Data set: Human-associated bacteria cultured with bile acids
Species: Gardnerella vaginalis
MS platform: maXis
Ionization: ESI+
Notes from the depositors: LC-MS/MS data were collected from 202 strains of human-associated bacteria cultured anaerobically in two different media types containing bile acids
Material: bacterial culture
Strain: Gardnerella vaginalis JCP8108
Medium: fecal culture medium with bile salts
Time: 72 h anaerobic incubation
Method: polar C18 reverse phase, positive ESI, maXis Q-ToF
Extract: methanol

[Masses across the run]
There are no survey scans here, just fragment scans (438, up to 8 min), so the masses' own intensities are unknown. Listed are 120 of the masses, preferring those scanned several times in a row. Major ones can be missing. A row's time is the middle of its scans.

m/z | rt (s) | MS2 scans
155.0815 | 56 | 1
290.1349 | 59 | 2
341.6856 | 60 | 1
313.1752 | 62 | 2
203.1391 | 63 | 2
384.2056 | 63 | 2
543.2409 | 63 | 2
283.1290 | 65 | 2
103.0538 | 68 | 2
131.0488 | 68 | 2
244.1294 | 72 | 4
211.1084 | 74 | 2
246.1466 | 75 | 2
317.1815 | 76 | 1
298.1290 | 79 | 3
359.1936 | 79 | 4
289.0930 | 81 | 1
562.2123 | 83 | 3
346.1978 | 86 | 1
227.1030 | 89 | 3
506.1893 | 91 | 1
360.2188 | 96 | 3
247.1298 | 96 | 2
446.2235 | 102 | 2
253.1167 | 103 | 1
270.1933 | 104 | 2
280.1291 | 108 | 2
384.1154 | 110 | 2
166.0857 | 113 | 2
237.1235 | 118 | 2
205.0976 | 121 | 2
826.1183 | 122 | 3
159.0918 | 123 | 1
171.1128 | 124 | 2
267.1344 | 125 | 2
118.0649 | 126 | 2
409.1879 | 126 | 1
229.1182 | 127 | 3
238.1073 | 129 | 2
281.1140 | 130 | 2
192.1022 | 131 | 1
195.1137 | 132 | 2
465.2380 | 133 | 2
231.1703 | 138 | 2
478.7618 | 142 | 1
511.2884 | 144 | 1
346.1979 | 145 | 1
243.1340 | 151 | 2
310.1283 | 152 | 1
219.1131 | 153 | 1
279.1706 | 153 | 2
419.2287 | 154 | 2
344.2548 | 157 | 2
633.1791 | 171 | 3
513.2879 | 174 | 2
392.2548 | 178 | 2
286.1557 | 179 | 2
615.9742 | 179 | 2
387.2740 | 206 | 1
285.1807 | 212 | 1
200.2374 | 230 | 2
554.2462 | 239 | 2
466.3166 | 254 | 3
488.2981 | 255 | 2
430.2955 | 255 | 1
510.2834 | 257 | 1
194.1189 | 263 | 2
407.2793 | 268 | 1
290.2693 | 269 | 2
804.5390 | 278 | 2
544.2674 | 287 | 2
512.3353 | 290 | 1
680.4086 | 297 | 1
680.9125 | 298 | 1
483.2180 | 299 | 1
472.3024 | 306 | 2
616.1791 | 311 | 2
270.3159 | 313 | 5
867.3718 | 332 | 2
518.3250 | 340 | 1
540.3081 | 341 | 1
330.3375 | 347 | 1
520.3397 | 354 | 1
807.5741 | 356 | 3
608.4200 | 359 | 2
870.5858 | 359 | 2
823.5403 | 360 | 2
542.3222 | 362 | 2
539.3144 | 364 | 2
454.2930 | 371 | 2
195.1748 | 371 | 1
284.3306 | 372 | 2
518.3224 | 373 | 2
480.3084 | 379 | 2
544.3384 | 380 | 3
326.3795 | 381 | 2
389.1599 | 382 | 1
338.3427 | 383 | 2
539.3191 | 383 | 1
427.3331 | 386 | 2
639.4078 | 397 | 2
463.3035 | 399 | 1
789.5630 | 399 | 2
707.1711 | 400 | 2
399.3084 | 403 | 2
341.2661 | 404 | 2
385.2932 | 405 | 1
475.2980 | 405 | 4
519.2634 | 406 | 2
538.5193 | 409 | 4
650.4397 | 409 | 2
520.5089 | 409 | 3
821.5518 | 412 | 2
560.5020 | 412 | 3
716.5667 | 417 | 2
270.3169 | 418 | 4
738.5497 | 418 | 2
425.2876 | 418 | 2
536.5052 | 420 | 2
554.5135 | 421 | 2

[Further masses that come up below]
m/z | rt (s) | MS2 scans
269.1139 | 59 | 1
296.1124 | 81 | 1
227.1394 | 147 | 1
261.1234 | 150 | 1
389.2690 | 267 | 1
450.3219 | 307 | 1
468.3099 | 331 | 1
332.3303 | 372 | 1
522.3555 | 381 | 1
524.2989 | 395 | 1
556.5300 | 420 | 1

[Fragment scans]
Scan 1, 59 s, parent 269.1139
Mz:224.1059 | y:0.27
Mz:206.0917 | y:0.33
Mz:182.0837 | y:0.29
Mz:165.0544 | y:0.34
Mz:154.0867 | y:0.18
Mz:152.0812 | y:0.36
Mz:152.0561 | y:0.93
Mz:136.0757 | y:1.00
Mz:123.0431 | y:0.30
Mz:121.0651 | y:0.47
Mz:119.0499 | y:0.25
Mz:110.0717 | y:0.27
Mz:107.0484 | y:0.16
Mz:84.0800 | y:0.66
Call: [M+H]+ of C12H16N2O5; a weak lead is Ser-Tyr, NC(CO)C(=O)NC(Cc1ccc(O)cc1)C(=O)O or something close to it. Class: Carboxylic acids and derivatives.
Peak assignments:
- 84.0800 = C5H10N+
- 107.0484 = C7H7O+
- 119.0499 = C8H7O+
- 121.0651 = C8H9O+
- 123.0431 = C7H7O2+
- 136.0757 = C8H10NO+
- 152.0561 = C4H10NO5+
- 154.0867 = C8H12NO2+
- 165.0544 = C9H9O3+
Ranked candidates for C12H16N2O5 [M+H]+:
- Ser-Tyr, NC(CO)C(=O)NC(Cc1ccc(O)cc1)C(=O)O, p=0.34
- Tyrosyl-Serine, NC(Cc1ccc(O)cc1)C(=O)NC(CO)C(=O)O, p=0.05
- other, p=0.61

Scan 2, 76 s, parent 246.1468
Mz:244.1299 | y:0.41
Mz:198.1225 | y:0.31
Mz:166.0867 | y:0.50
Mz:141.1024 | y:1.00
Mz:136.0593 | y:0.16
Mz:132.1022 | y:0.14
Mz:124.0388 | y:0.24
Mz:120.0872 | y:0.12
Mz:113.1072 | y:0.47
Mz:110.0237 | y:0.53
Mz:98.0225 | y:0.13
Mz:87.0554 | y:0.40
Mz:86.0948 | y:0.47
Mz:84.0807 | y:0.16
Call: [M+H]+ of C10H19N3O4; a weak lead is Asn-Leu, CC(C)CC(NC(=O)C(N)CC(N)=O)C(=O)O or something close to it. Class: Carboxylic acids and derivatives.
Peak assignments:
- 84.0807 = C5H10N+
- 87.0554 = C3H7N2O+
- 110.0237 = C5H4NO2+
- 113.1072 = C6H13N2+
- 124.0388 = C6H6NO2+
- 132.1022 = C6H14NO2+
- 141.1024 = C7H13N2O+
- 166.0867 = C9H12NO2+
- 198.1225 = C9H16N3O2+ (CH4O2 lost)

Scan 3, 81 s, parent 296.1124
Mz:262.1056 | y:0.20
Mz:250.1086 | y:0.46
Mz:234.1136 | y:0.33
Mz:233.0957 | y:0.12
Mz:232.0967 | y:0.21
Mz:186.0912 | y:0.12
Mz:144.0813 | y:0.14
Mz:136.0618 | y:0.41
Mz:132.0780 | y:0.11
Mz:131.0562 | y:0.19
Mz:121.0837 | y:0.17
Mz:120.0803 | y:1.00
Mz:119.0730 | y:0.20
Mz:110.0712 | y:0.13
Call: [M+H]+ of C14H17NO6; a weak lead is 2-[[(1R)-1-carboxy-2-phenylethyl]amino]pentanedioic acid, O=C(O)CCC(NC(Cc1ccccc1)C(=O)O)C(=O)O or something close to it.
Peak assignments:
- 119.0730 = C8H9N+•
- 120.0803 = C8H10N+
- 144.0813 = C10H10N+
- 186.0912 = C12H12NO+
- 232.0967 = C13H14NO3+ (CH2O2 + H2O lost)
- 234.1136 = C13H16NO3+ (CH2O3 lost)
- 250.1086 = C13H16NO4+ (CH2O2 lost)
Ranked candidates for C14H17NO6 [M+H]+:
- 2-[[(1R)-1-carboxy-2-phenylethyl]amino]pentanedioic acid, O=C(O)CCC(NC(Cc1ccccc1)C(=O)O)C(=O)O, p=0.28
- other, p=0.72

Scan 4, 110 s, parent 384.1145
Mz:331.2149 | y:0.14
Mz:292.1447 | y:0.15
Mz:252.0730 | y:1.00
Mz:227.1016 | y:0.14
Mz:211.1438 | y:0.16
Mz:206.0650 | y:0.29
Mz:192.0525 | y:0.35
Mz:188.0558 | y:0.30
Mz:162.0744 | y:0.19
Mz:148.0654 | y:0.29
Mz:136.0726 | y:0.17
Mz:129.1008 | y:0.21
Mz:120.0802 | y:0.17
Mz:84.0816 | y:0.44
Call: [M+H]+ of C14H17N5O8: S-N6-succinyladenosine, O=C(O)CC(Nc1ncnc2c1ncn2C1OC(CO)C(O)C1O)C(=O)O. Class: Purine nucleosides.
Peak assignments:
- 84.0816 = C5H10N+
- 120.0802 = C8H10N+
- 192.0525 = C7H6N5O2+
- 206.0650 = C7H12NO6+
- 227.1016 = C10H15N2O4+
- 252.0730 = C9H10N5O4+ (*n1cnc2c(NC(CC(=O)O)C(=O)O)ncnc21)
Ranked candidates for C14H17N5O8 [M+H]+:
- S-N6-succinyladenosine, O=C(O)CC(Nc1ncnc2c1ncn2C1OC(CO)C(O)C1O)C(=O)O, p=0.93
- other, p=0.07

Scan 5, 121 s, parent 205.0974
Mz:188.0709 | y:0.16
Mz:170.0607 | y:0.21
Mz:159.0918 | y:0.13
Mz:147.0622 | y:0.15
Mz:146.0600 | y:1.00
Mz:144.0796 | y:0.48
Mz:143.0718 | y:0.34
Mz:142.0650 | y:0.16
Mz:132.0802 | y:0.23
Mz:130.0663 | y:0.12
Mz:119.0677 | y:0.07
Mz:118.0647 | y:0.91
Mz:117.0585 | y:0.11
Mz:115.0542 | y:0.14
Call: [M+H]+, C11H12N2O2, c1ccc2c(CC(N)C(=O)O)c[nH]c2c1, Tryptophan [level 2]. (Organoheterocyclic compounds / Indoles and derivatives).
Peak assignments:
- 115.0542 = C9H7+ (C2H6N2O2 lost)
- 118.0647 = C8H8N+ (*c1c[nH]c2ccccc12)
- 132.0802 = C9H10N+ (*Cc1c[nH]c2ccccc12)
- 142.0650 = C10H8N+ (CH5NO2 lost)
- 146.0600 = C9H8NO+ (C2H5NO lost)
- 159.0918 = C10H11N2+ tryptophan immonium
- 170.0607 = C11H8NO+ (H2O + NH3 lost)
- 188.0709 = C11H10NO2+ (NH3 lost)

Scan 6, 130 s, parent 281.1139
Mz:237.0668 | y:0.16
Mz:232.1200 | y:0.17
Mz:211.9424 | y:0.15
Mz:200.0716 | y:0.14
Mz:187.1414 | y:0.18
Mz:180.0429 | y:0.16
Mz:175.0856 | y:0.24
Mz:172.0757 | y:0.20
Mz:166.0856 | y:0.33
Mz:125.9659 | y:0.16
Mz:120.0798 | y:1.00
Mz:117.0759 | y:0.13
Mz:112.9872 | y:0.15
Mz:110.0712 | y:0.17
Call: [M+H]+ of C13H16N2O5; a weak lead is Asp-Phe, NC(CC(=O)O)C(=O)NC(Cc1ccccc1)C(=O)O or something close to it.

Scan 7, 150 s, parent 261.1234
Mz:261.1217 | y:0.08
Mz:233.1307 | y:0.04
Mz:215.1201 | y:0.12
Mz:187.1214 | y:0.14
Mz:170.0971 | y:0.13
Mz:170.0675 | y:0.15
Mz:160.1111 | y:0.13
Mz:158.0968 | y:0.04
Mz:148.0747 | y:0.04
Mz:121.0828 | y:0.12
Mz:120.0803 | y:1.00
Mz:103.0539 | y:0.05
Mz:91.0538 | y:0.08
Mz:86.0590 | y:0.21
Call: Tentative: cyclo(-L-Phe-D-6-Hyp) (C14H16N2O3, [M+H]+), O=C1C(Cc2ccccc2)NC(=O)C2(O)CCCN12, or a close isomer. Alternative with the same formula: cyclo(Phe-4-Hyp) (O=C1NC(Cc2ccccc2)C(=O)N2CC(O)CC12). Compound class: Organic acids and derivatives / Carboxylic acids and derivatives.
Peak assignments:
- 91.0538 = C7H7+
- 103.0539 = C8H7+
- 120.0803 = C8H10N+
- 148.0747 = C9H10NO+
- 160.1111 = C11H14N+
- 170.0971 = C12H12N+ (C2H5NO3 lost)
- 261.1217 = C14H17N2O3+ (precursor)

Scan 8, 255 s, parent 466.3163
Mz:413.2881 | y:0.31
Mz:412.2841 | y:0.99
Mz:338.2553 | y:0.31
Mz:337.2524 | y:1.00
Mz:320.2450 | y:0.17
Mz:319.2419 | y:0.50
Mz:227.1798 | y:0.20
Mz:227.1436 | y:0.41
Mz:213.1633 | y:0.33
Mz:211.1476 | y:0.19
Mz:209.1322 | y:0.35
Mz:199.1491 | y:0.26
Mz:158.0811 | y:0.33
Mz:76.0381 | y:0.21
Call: [M+H]+, C26H43NO6, CC(CCC(=O)NCC(=O)O)C1CCC2C3C(O)CC4CC(O)CCC4(C)C3CC(O)C12C, glycocholic acid [level 2]. Belongs to Lipids and lipid-like molecules / Steroids and steroid derivatives.
Peak assignments:
- 158.0811 = C7H12NO3+ (*C(C)CCC(=O)NCC(=O)O)
- 199.1491 = C15H19+
- 209.1322 = C16H17+
- 211.1476 = C16H19+
- 213.1633 = C16H21+
- 227.1436 = C16H19O+
- 227.1798 = C17H23+
- 319.2419 = C24H31+
- 337.2524 = C24H33O+
- 412.2841 = C26H38NO3+ (3 H2O lost)

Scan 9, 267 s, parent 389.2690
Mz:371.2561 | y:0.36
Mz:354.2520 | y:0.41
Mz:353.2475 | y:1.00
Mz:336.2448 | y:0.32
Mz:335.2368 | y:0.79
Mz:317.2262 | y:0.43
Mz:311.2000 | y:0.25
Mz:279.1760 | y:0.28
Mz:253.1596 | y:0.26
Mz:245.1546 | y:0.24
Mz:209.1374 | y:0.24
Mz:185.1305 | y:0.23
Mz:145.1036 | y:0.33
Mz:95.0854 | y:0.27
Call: [M+H-H2O]+ of C24H38O5; best candidate, uncertain: 7-Ketodeoxycholic acid, CC(CCC(=O)O)C1CCC2C3C(=O)CC4CC(O)CCC4(C)C3CC(O)C12C. Class: Steroids and steroid derivatives.
Peak assignments:
- 95.0854 = C7H11+
- 245.1546 = C16H21O2+
- 311.2000 = C21H27O2+
- 317.2262 = C24H29+
- 335.2368 = C24H31O+ (3 H2O lost)
- 336.2448 = C24H32O+•
- 353.2475 = C24H33O2+ (2 H2O lost)
- 371.2561 = C24H35O3+ (H2O lost)
Ranked candidates:
- 7-Ketodeoxycholic acid, CC(CCC(=O)O)C1CCC2C3C(=O)CC4CC(O)CCC4(C)C3CC(O)C12C as [M+H-H2O]+, p=0.70
- 9(11),(5beta)-Cholenic acid-3alpha-ol-12-one, CC(CCC(=O)O)C1CCC2C3CCC4CC(O)CCC4(C)C3=CC(=O)C12C as [M+H]+, p=0.04
- other, p=0.26

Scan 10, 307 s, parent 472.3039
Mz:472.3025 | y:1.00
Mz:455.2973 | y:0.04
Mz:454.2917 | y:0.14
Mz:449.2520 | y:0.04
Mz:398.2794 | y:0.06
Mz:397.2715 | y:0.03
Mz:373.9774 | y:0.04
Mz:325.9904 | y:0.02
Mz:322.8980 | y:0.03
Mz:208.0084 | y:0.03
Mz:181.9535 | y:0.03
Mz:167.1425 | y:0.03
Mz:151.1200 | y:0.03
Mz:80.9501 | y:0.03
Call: [M+Na]+ of C26H43NO5; a weak lead is glycodeoxycholic acid, CC(CCC(=O)NCC(=O)O)C1CCC2C3CCC4CC(O)CCC4(C)C3CC(O)C12C or something close to it.

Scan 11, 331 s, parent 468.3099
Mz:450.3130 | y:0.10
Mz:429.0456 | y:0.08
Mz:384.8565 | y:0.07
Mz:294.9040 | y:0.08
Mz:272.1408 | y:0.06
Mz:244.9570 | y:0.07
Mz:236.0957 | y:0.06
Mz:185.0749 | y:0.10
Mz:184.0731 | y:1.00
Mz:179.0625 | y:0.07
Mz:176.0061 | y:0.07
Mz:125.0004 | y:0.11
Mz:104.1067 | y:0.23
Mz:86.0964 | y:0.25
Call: LPC 14:0, C22H46NO7P, [M+H]+; lysophosphatidylcholine by its class-specific fragments.
Peak assignments:
- 86.0964 = C5H12N+
- 104.1067 = C5H14NO+
- 125.0004 = C2H6O4P+
- 184.0731 = C5H15NO4P+

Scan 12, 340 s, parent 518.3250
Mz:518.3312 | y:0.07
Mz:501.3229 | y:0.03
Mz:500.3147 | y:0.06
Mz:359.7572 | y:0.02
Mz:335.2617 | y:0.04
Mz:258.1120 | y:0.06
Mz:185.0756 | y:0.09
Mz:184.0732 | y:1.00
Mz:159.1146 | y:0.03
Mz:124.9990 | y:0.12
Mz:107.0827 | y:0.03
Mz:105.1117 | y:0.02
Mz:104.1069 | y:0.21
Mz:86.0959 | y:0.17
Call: [M+H]+ of LPC 18:3, C26H48NO7P (rule-based lipid annotation).
Peak assignments:
- 86.0959 = C5H12N+
- 104.1069 = C5H14NO+
- 124.9990 = C2H6O4P+
- 184.0732 = C5H15NO4P+
- 258.1120 = C15H16NO3+
- 500.3147 = C26H47NO6P+ (H2O lost)

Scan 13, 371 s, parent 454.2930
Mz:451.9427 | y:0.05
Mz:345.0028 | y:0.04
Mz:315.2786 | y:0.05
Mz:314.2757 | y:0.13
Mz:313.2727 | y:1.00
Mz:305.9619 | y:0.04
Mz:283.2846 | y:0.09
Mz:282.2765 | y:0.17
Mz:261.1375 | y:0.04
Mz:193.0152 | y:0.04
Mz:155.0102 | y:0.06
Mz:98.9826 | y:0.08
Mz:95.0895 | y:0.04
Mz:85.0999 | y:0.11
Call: lysophosphatidylethanolamine; LPE 16:0; C21H44NO7P; [M+H]+. The spectrum gives chain length, not branching or attachment site.
Peak assignments:
- 155.0102 = C3H8O5P+
- 313.2727 = C19H37O3+

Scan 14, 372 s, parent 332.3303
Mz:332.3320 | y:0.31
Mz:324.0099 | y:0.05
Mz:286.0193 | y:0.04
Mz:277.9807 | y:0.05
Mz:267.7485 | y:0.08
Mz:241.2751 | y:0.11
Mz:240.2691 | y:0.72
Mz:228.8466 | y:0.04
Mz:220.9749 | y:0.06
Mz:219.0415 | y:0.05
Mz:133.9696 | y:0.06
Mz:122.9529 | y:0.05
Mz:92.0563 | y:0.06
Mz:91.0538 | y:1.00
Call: Likely Benzyl-dimethyl-tetradecylammonium, CCCCCCCCCCCCCC[N+](C)(C)Cc1ccccc1 or a close isomer (C23H42N, [M]+). Class: Benzene and substituted derivatives. A better scan would help confirm this.
Peak assignments:
- 91.0538 = C7H7+
- 240.2691 = C16H34N+ (C7H8 lost)
- 332.3320 = C23H42N+ (precursor)
Ranked candidates for C23H42N [M]+:
- Benzyl-dimethyl-tetradecylammonium, CCCCCCCCCCCCCC[N+](C)(C)Cc1ccccc1, p=0.35
- benzyl-dodecyl-methyl-propylazanium, CCCCCCCCCCCC[N+](C)(CCC)Cc1ccccc1, p=0.03
- other, p=0.62

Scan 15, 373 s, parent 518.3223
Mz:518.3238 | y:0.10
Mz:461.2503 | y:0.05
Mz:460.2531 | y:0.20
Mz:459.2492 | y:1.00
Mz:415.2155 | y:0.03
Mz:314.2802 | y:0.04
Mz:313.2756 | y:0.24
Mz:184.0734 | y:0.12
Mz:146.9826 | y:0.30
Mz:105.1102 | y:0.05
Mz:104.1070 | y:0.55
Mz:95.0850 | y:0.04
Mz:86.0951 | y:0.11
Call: [M+Na]+ of LPC 16:0, C24H50NO7P; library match, given at the level the spectrum supports. Branching and the place of the chain on the backbone are not determined. Compound class: lysophosphatidylcholine.
Peak assignments:
- 95.0850 = C7H11+
- 104.1070 = C5H14NO+
- 146.9826 = C2H5NaO4P+
- 459.2492 = C21H41NaO7P+ (C3H9N lost)
- 518.3238 = C24H50NNaO7P+ (precursor)

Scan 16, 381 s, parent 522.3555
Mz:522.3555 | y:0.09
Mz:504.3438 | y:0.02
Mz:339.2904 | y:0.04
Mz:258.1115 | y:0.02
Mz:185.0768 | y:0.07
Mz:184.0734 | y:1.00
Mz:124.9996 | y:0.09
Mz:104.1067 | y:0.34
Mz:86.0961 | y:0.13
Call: Fragments are those of a lysophosphatidylcholine. Mass fits LPC 18:1, C26H52NO7P, as [M+H]+.
Peak assignments:
- 86.0961 = C5H12N+
- 104.1067 = C5H14NO+
- 124.9996 = C2H6O4P+
- 184.0734 = C5H15NO4P+
- 522.3555 = C26H53NO7P+ (precursor)

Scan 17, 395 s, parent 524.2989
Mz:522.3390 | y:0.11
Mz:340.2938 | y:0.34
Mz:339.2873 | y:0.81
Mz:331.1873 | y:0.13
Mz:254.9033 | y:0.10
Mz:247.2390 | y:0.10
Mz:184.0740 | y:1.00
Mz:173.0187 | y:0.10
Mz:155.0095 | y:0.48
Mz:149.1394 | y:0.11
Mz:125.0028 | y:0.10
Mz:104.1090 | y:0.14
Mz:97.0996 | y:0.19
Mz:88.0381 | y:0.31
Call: A weak lead: LPS 18:1, C24H46NO9P, [M+H]+.
Peak assignments:
- 155.0095 = C3H8O5P+
- 184.0740 = C5H15NO4P+
- 331.1873 = C13H32O7P+
- 339.2873 = C21H39O3+

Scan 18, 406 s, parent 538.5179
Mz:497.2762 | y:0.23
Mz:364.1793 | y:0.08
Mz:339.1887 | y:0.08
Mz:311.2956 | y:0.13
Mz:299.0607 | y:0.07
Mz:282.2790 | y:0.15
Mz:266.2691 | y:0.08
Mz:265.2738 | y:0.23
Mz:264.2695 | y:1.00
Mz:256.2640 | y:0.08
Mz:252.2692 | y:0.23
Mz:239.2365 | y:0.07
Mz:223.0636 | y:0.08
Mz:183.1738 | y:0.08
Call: Cer 18:1;O2/16:0, C34H67NO3, [M+H]+; ceramide by its class-specific fragments.
Peak assignments:
- 183.1738 = C12H23O+
- 239.2365 = C16H31O+
- 252.2692 = C17H34N+
- 256.2640 = C16H34NO+
- 264.2695 = C18H34N+
- 282.2790 = C18H36NO+
- 311.2956 = C20H39O2+

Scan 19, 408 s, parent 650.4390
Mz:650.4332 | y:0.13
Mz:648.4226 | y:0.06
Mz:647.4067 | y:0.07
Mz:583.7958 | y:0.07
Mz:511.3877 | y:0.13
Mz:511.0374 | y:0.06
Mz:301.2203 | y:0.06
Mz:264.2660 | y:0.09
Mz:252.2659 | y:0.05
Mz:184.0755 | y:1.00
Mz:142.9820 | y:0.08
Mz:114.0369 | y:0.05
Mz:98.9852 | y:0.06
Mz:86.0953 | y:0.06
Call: Probably PC 25:1;O, C33H64NO9P, as [M+H]+.
Peak assignments:
- 184.0755 = C12H10NO+
- 511.3877 = C29H53NO6+•
- 650.4332 = C33H65NO9P+ (precursor)

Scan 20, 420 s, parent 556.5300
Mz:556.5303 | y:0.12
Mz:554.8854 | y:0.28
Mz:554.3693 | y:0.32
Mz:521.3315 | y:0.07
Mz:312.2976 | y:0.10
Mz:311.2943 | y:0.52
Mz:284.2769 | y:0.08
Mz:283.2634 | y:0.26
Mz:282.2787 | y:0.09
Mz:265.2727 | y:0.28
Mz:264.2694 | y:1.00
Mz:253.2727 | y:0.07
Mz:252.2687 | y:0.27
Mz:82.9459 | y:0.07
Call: Probably Cer 34:0;O3, C34H69NO4, as [M+H]+.
Peak assignments:
- 252.2687 = C17H34N+
- 264.2694 = C18H34N+
- 282.2787 = C18H36NO+
- 283.2634 = C18H35O2+
- 311.2943 = C20H39O2+
- 556.5303 = C34H70NO4+ (precursor)

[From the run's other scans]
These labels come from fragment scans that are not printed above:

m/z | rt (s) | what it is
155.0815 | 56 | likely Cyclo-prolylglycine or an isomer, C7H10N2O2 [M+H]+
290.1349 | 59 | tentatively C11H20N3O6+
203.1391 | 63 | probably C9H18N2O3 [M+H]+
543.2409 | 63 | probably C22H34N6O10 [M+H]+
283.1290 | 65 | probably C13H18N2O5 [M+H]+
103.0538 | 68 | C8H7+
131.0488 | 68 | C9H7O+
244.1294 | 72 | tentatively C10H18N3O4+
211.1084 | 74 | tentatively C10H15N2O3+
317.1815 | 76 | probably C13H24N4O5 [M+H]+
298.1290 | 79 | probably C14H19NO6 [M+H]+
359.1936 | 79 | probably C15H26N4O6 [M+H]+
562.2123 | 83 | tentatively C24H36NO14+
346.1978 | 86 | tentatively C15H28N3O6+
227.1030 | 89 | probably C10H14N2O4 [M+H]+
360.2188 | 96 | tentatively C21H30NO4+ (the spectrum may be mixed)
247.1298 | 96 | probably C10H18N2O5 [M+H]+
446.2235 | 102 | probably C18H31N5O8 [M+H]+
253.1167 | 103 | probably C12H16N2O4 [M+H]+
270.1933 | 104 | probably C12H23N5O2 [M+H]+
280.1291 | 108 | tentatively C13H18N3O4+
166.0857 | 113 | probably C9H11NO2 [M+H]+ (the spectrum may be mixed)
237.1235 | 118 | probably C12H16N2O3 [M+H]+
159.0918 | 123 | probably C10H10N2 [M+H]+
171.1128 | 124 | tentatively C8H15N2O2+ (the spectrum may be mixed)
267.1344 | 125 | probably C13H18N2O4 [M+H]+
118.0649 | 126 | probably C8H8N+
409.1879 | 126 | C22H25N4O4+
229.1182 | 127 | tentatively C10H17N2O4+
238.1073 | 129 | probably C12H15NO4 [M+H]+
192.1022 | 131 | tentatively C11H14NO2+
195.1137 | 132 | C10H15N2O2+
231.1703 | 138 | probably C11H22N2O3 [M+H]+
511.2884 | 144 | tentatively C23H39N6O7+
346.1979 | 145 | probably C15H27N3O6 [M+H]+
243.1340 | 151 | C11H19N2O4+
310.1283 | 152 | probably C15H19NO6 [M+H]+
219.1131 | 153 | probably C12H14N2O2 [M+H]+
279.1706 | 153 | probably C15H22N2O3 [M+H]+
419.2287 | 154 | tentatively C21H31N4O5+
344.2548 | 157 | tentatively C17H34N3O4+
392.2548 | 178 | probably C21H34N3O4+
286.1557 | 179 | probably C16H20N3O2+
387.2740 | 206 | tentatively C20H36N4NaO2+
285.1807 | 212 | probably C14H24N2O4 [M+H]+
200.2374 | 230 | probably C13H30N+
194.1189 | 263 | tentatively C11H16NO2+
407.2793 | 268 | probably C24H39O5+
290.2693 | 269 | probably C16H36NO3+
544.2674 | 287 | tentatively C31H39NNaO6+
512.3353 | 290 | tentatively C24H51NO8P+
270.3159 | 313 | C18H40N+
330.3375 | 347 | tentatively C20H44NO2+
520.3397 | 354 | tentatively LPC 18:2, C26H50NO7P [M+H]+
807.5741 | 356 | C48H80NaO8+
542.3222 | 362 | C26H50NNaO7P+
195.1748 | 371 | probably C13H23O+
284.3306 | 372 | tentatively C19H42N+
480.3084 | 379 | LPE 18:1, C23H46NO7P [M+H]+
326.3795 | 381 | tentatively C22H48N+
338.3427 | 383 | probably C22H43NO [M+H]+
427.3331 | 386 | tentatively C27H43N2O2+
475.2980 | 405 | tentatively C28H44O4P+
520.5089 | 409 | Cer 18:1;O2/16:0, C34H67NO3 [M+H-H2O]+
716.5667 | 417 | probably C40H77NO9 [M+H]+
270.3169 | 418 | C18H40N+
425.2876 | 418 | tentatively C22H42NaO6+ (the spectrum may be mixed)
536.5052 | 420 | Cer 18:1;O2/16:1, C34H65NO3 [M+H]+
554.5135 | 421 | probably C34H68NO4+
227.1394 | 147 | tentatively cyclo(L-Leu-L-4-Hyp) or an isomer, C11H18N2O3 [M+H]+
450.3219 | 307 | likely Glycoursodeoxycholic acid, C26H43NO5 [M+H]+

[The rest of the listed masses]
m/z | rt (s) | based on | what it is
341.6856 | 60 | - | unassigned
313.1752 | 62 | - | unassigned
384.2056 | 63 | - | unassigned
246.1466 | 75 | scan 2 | tentatively Asn-Leu or an isomer, C10H19N3O4 [M+H]+
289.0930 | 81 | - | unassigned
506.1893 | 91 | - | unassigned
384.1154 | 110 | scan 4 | S-N6-succinyladenosine, C14H17N5O8 [M+H]+
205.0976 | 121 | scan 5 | putatively Tryptophan, C11H12N2O2 [M+H]+
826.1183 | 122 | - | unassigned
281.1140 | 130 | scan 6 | tentatively Asp-Phe or an isomer, C13H16N2O5 [M+H]+
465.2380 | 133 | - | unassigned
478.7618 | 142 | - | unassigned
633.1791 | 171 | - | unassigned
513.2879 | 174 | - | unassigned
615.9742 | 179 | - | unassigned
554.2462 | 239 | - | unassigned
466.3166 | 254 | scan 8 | putatively glycocholic acid, C26H43NO6 [M+H]+
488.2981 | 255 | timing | probably [M+Na]+ of the molecule that gives 466.3166 (putatively glycocholic acid)
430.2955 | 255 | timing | probably [M+H-2H2O]+ of the molecule that gives 466.3166 (putatively glycocholic acid)
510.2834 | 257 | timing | probably [M+2Na-H]+ of the molecule that gives 466.3166 (putatively glycocholic acid)
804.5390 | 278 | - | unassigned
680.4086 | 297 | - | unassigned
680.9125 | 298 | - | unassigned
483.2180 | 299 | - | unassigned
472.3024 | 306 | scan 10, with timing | tentatively glycodeoxycholic acid or an isomer, C26H43NO5 [M+Na]+, though it may just be [M+Na]+ of the molecule that gives 450.3219 (likely Glycoursodeoxycholic acid)
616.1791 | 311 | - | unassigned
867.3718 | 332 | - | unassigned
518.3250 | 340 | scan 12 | LPC 18:3, C26H48NO7P [M+H]+
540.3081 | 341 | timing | probably [M+Na]+ of the molecule that gives 518.3250 (LPC 18:3)
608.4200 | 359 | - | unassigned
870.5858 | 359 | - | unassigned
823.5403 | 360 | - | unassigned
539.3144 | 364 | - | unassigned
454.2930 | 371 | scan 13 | LPE 16:0, C21H44NO7P [M+H]+
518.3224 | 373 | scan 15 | putatively LPC 16:0, C24H50NO7P [M+Na]+
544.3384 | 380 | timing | probably [M+Na]+ of the molecule that gives 522.3555 (LPC 18:1)
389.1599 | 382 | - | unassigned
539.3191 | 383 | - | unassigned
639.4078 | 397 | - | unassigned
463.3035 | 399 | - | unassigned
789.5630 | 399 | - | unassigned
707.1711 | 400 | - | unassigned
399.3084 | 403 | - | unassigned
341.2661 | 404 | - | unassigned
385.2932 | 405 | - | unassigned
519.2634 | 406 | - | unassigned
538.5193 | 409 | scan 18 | Cer 18:1;O2/16:0, C34H67NO3 [M+H]+
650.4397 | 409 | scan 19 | likely PC 25:1;O, C33H64NO9P [M+H]+
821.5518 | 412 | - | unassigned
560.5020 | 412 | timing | probably [M+Na]+ of the molecule that gives 538.5193 (Cer 18:1;O2/16:0)
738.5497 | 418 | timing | probably [M+Na]+ of the molecule that gives 716.5667 (C40H77NO9)
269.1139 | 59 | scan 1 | tentatively Ser-Tyr or an isomer, C12H16N2O5 [M+H]+
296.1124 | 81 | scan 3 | tentatively 2-[[(1R)-1-carboxy-2-phenylethyl]amino]pentanedioic acid or an isomer, C14H17NO6 [M+H]+
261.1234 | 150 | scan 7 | tentatively cyclo(-L-Phe-D-6-Hyp) or an isomer, C14H16N2O3 [M+H]+
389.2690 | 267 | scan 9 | tentatively 7-Ketodeoxycholic acid, C24H38O5 [M+H-H2O]+
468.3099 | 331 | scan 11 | LPC 14:0, C22H46NO7P [M+H]+
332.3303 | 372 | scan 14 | likely Benzyl-dimethyl-tetradecylammonium or an isomer, C23H42N [M]+, usually a lab contaminant
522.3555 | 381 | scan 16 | LPC 18:1, C26H52NO7P [M+H]+
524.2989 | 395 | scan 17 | tentatively LPS 18:1, C24H46NO9P [M+H]+
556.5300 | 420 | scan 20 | likely Cer 34:0;O3, C34H69NO4 [M+H]+

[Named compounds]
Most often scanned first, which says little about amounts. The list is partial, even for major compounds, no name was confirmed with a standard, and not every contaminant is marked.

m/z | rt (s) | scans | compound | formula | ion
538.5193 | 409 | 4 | Cer 18:1;O2/16:0 | C34H67NO3 | [M+H]+
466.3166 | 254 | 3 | putatively glycocholic acid | C26H43NO6 | [M+H]+
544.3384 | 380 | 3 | LPC 18:1 | C26H52NO7P | probably [M+Na]+
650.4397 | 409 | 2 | likely PC 25:1;O | C33H64NO9P | [M+H]+
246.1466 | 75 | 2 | tentatively Asn-Leu or an isomer | C10H19N3O4 | [M+H]+
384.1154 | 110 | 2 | S-N6-succinyladenosine | C14H17N5O8 | [M+H]+
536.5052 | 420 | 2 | Cer 18:1;O2/16:1 | C34H65NO3 | [M+H]+
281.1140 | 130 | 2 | tentatively Asp-Phe or an isomer | C13H16N2O5 | [M+H]+
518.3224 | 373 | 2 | putatively LPC 16:0 | C24H50NO7P | [M+Na]+
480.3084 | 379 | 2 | LPE 18:1 | C23H46NO7P | [M+H]+
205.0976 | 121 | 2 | putatively Tryptophan | C11H12N2O2 | [M+H]+
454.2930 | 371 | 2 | LPE 16:0 | C21H44NO7P | [M+H]+
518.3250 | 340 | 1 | LPC 18:3 | C26H48NO7P | [M+H]+
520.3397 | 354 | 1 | tentatively LPC 18:2 | C26H50NO7P | [M+H]+
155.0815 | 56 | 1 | likely Cyclo-prolylglycine or an isomer | C7H10N2O2 | [M+H]+
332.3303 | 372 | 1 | likely Benzyl-dimethyl-tetradecylammonium or an isomer, usually a lab contaminant | C23H42N | [M]+
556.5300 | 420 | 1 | likely Cer 34:0;O3 | C34H69NO4 | [M+H]+
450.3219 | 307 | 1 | likely Glycoursodeoxycholic acid | C26H43NO5 | [M+H]+
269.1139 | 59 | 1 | tentatively Ser-Tyr or an isomer | C12H16N2O5 | [M+H]+
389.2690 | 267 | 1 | tentatively 7-Ketodeoxycholic acid | C24H38O5 | [M+H-H2O]+
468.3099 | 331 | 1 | LPC 14:0 | C22H46NO7P | [M+H]+
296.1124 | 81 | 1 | tentatively 2-[[(1R)-1-carboxy-2-phenylethyl]amino]pentanedioic acid or an isomer | C14H17NO6 | [M+H]+
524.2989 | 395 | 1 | tentatively LPS 18:1 | C24H46NO9P | [M+H]+
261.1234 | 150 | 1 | tentatively cyclo(-L-Phe-D-6-Hyp) or an isomer | C14H16N2O3 | [M+H]+
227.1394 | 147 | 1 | tentatively cyclo(L-Leu-L-4-Hyp) or an isomer | C11H18N2O3 | [M+H]+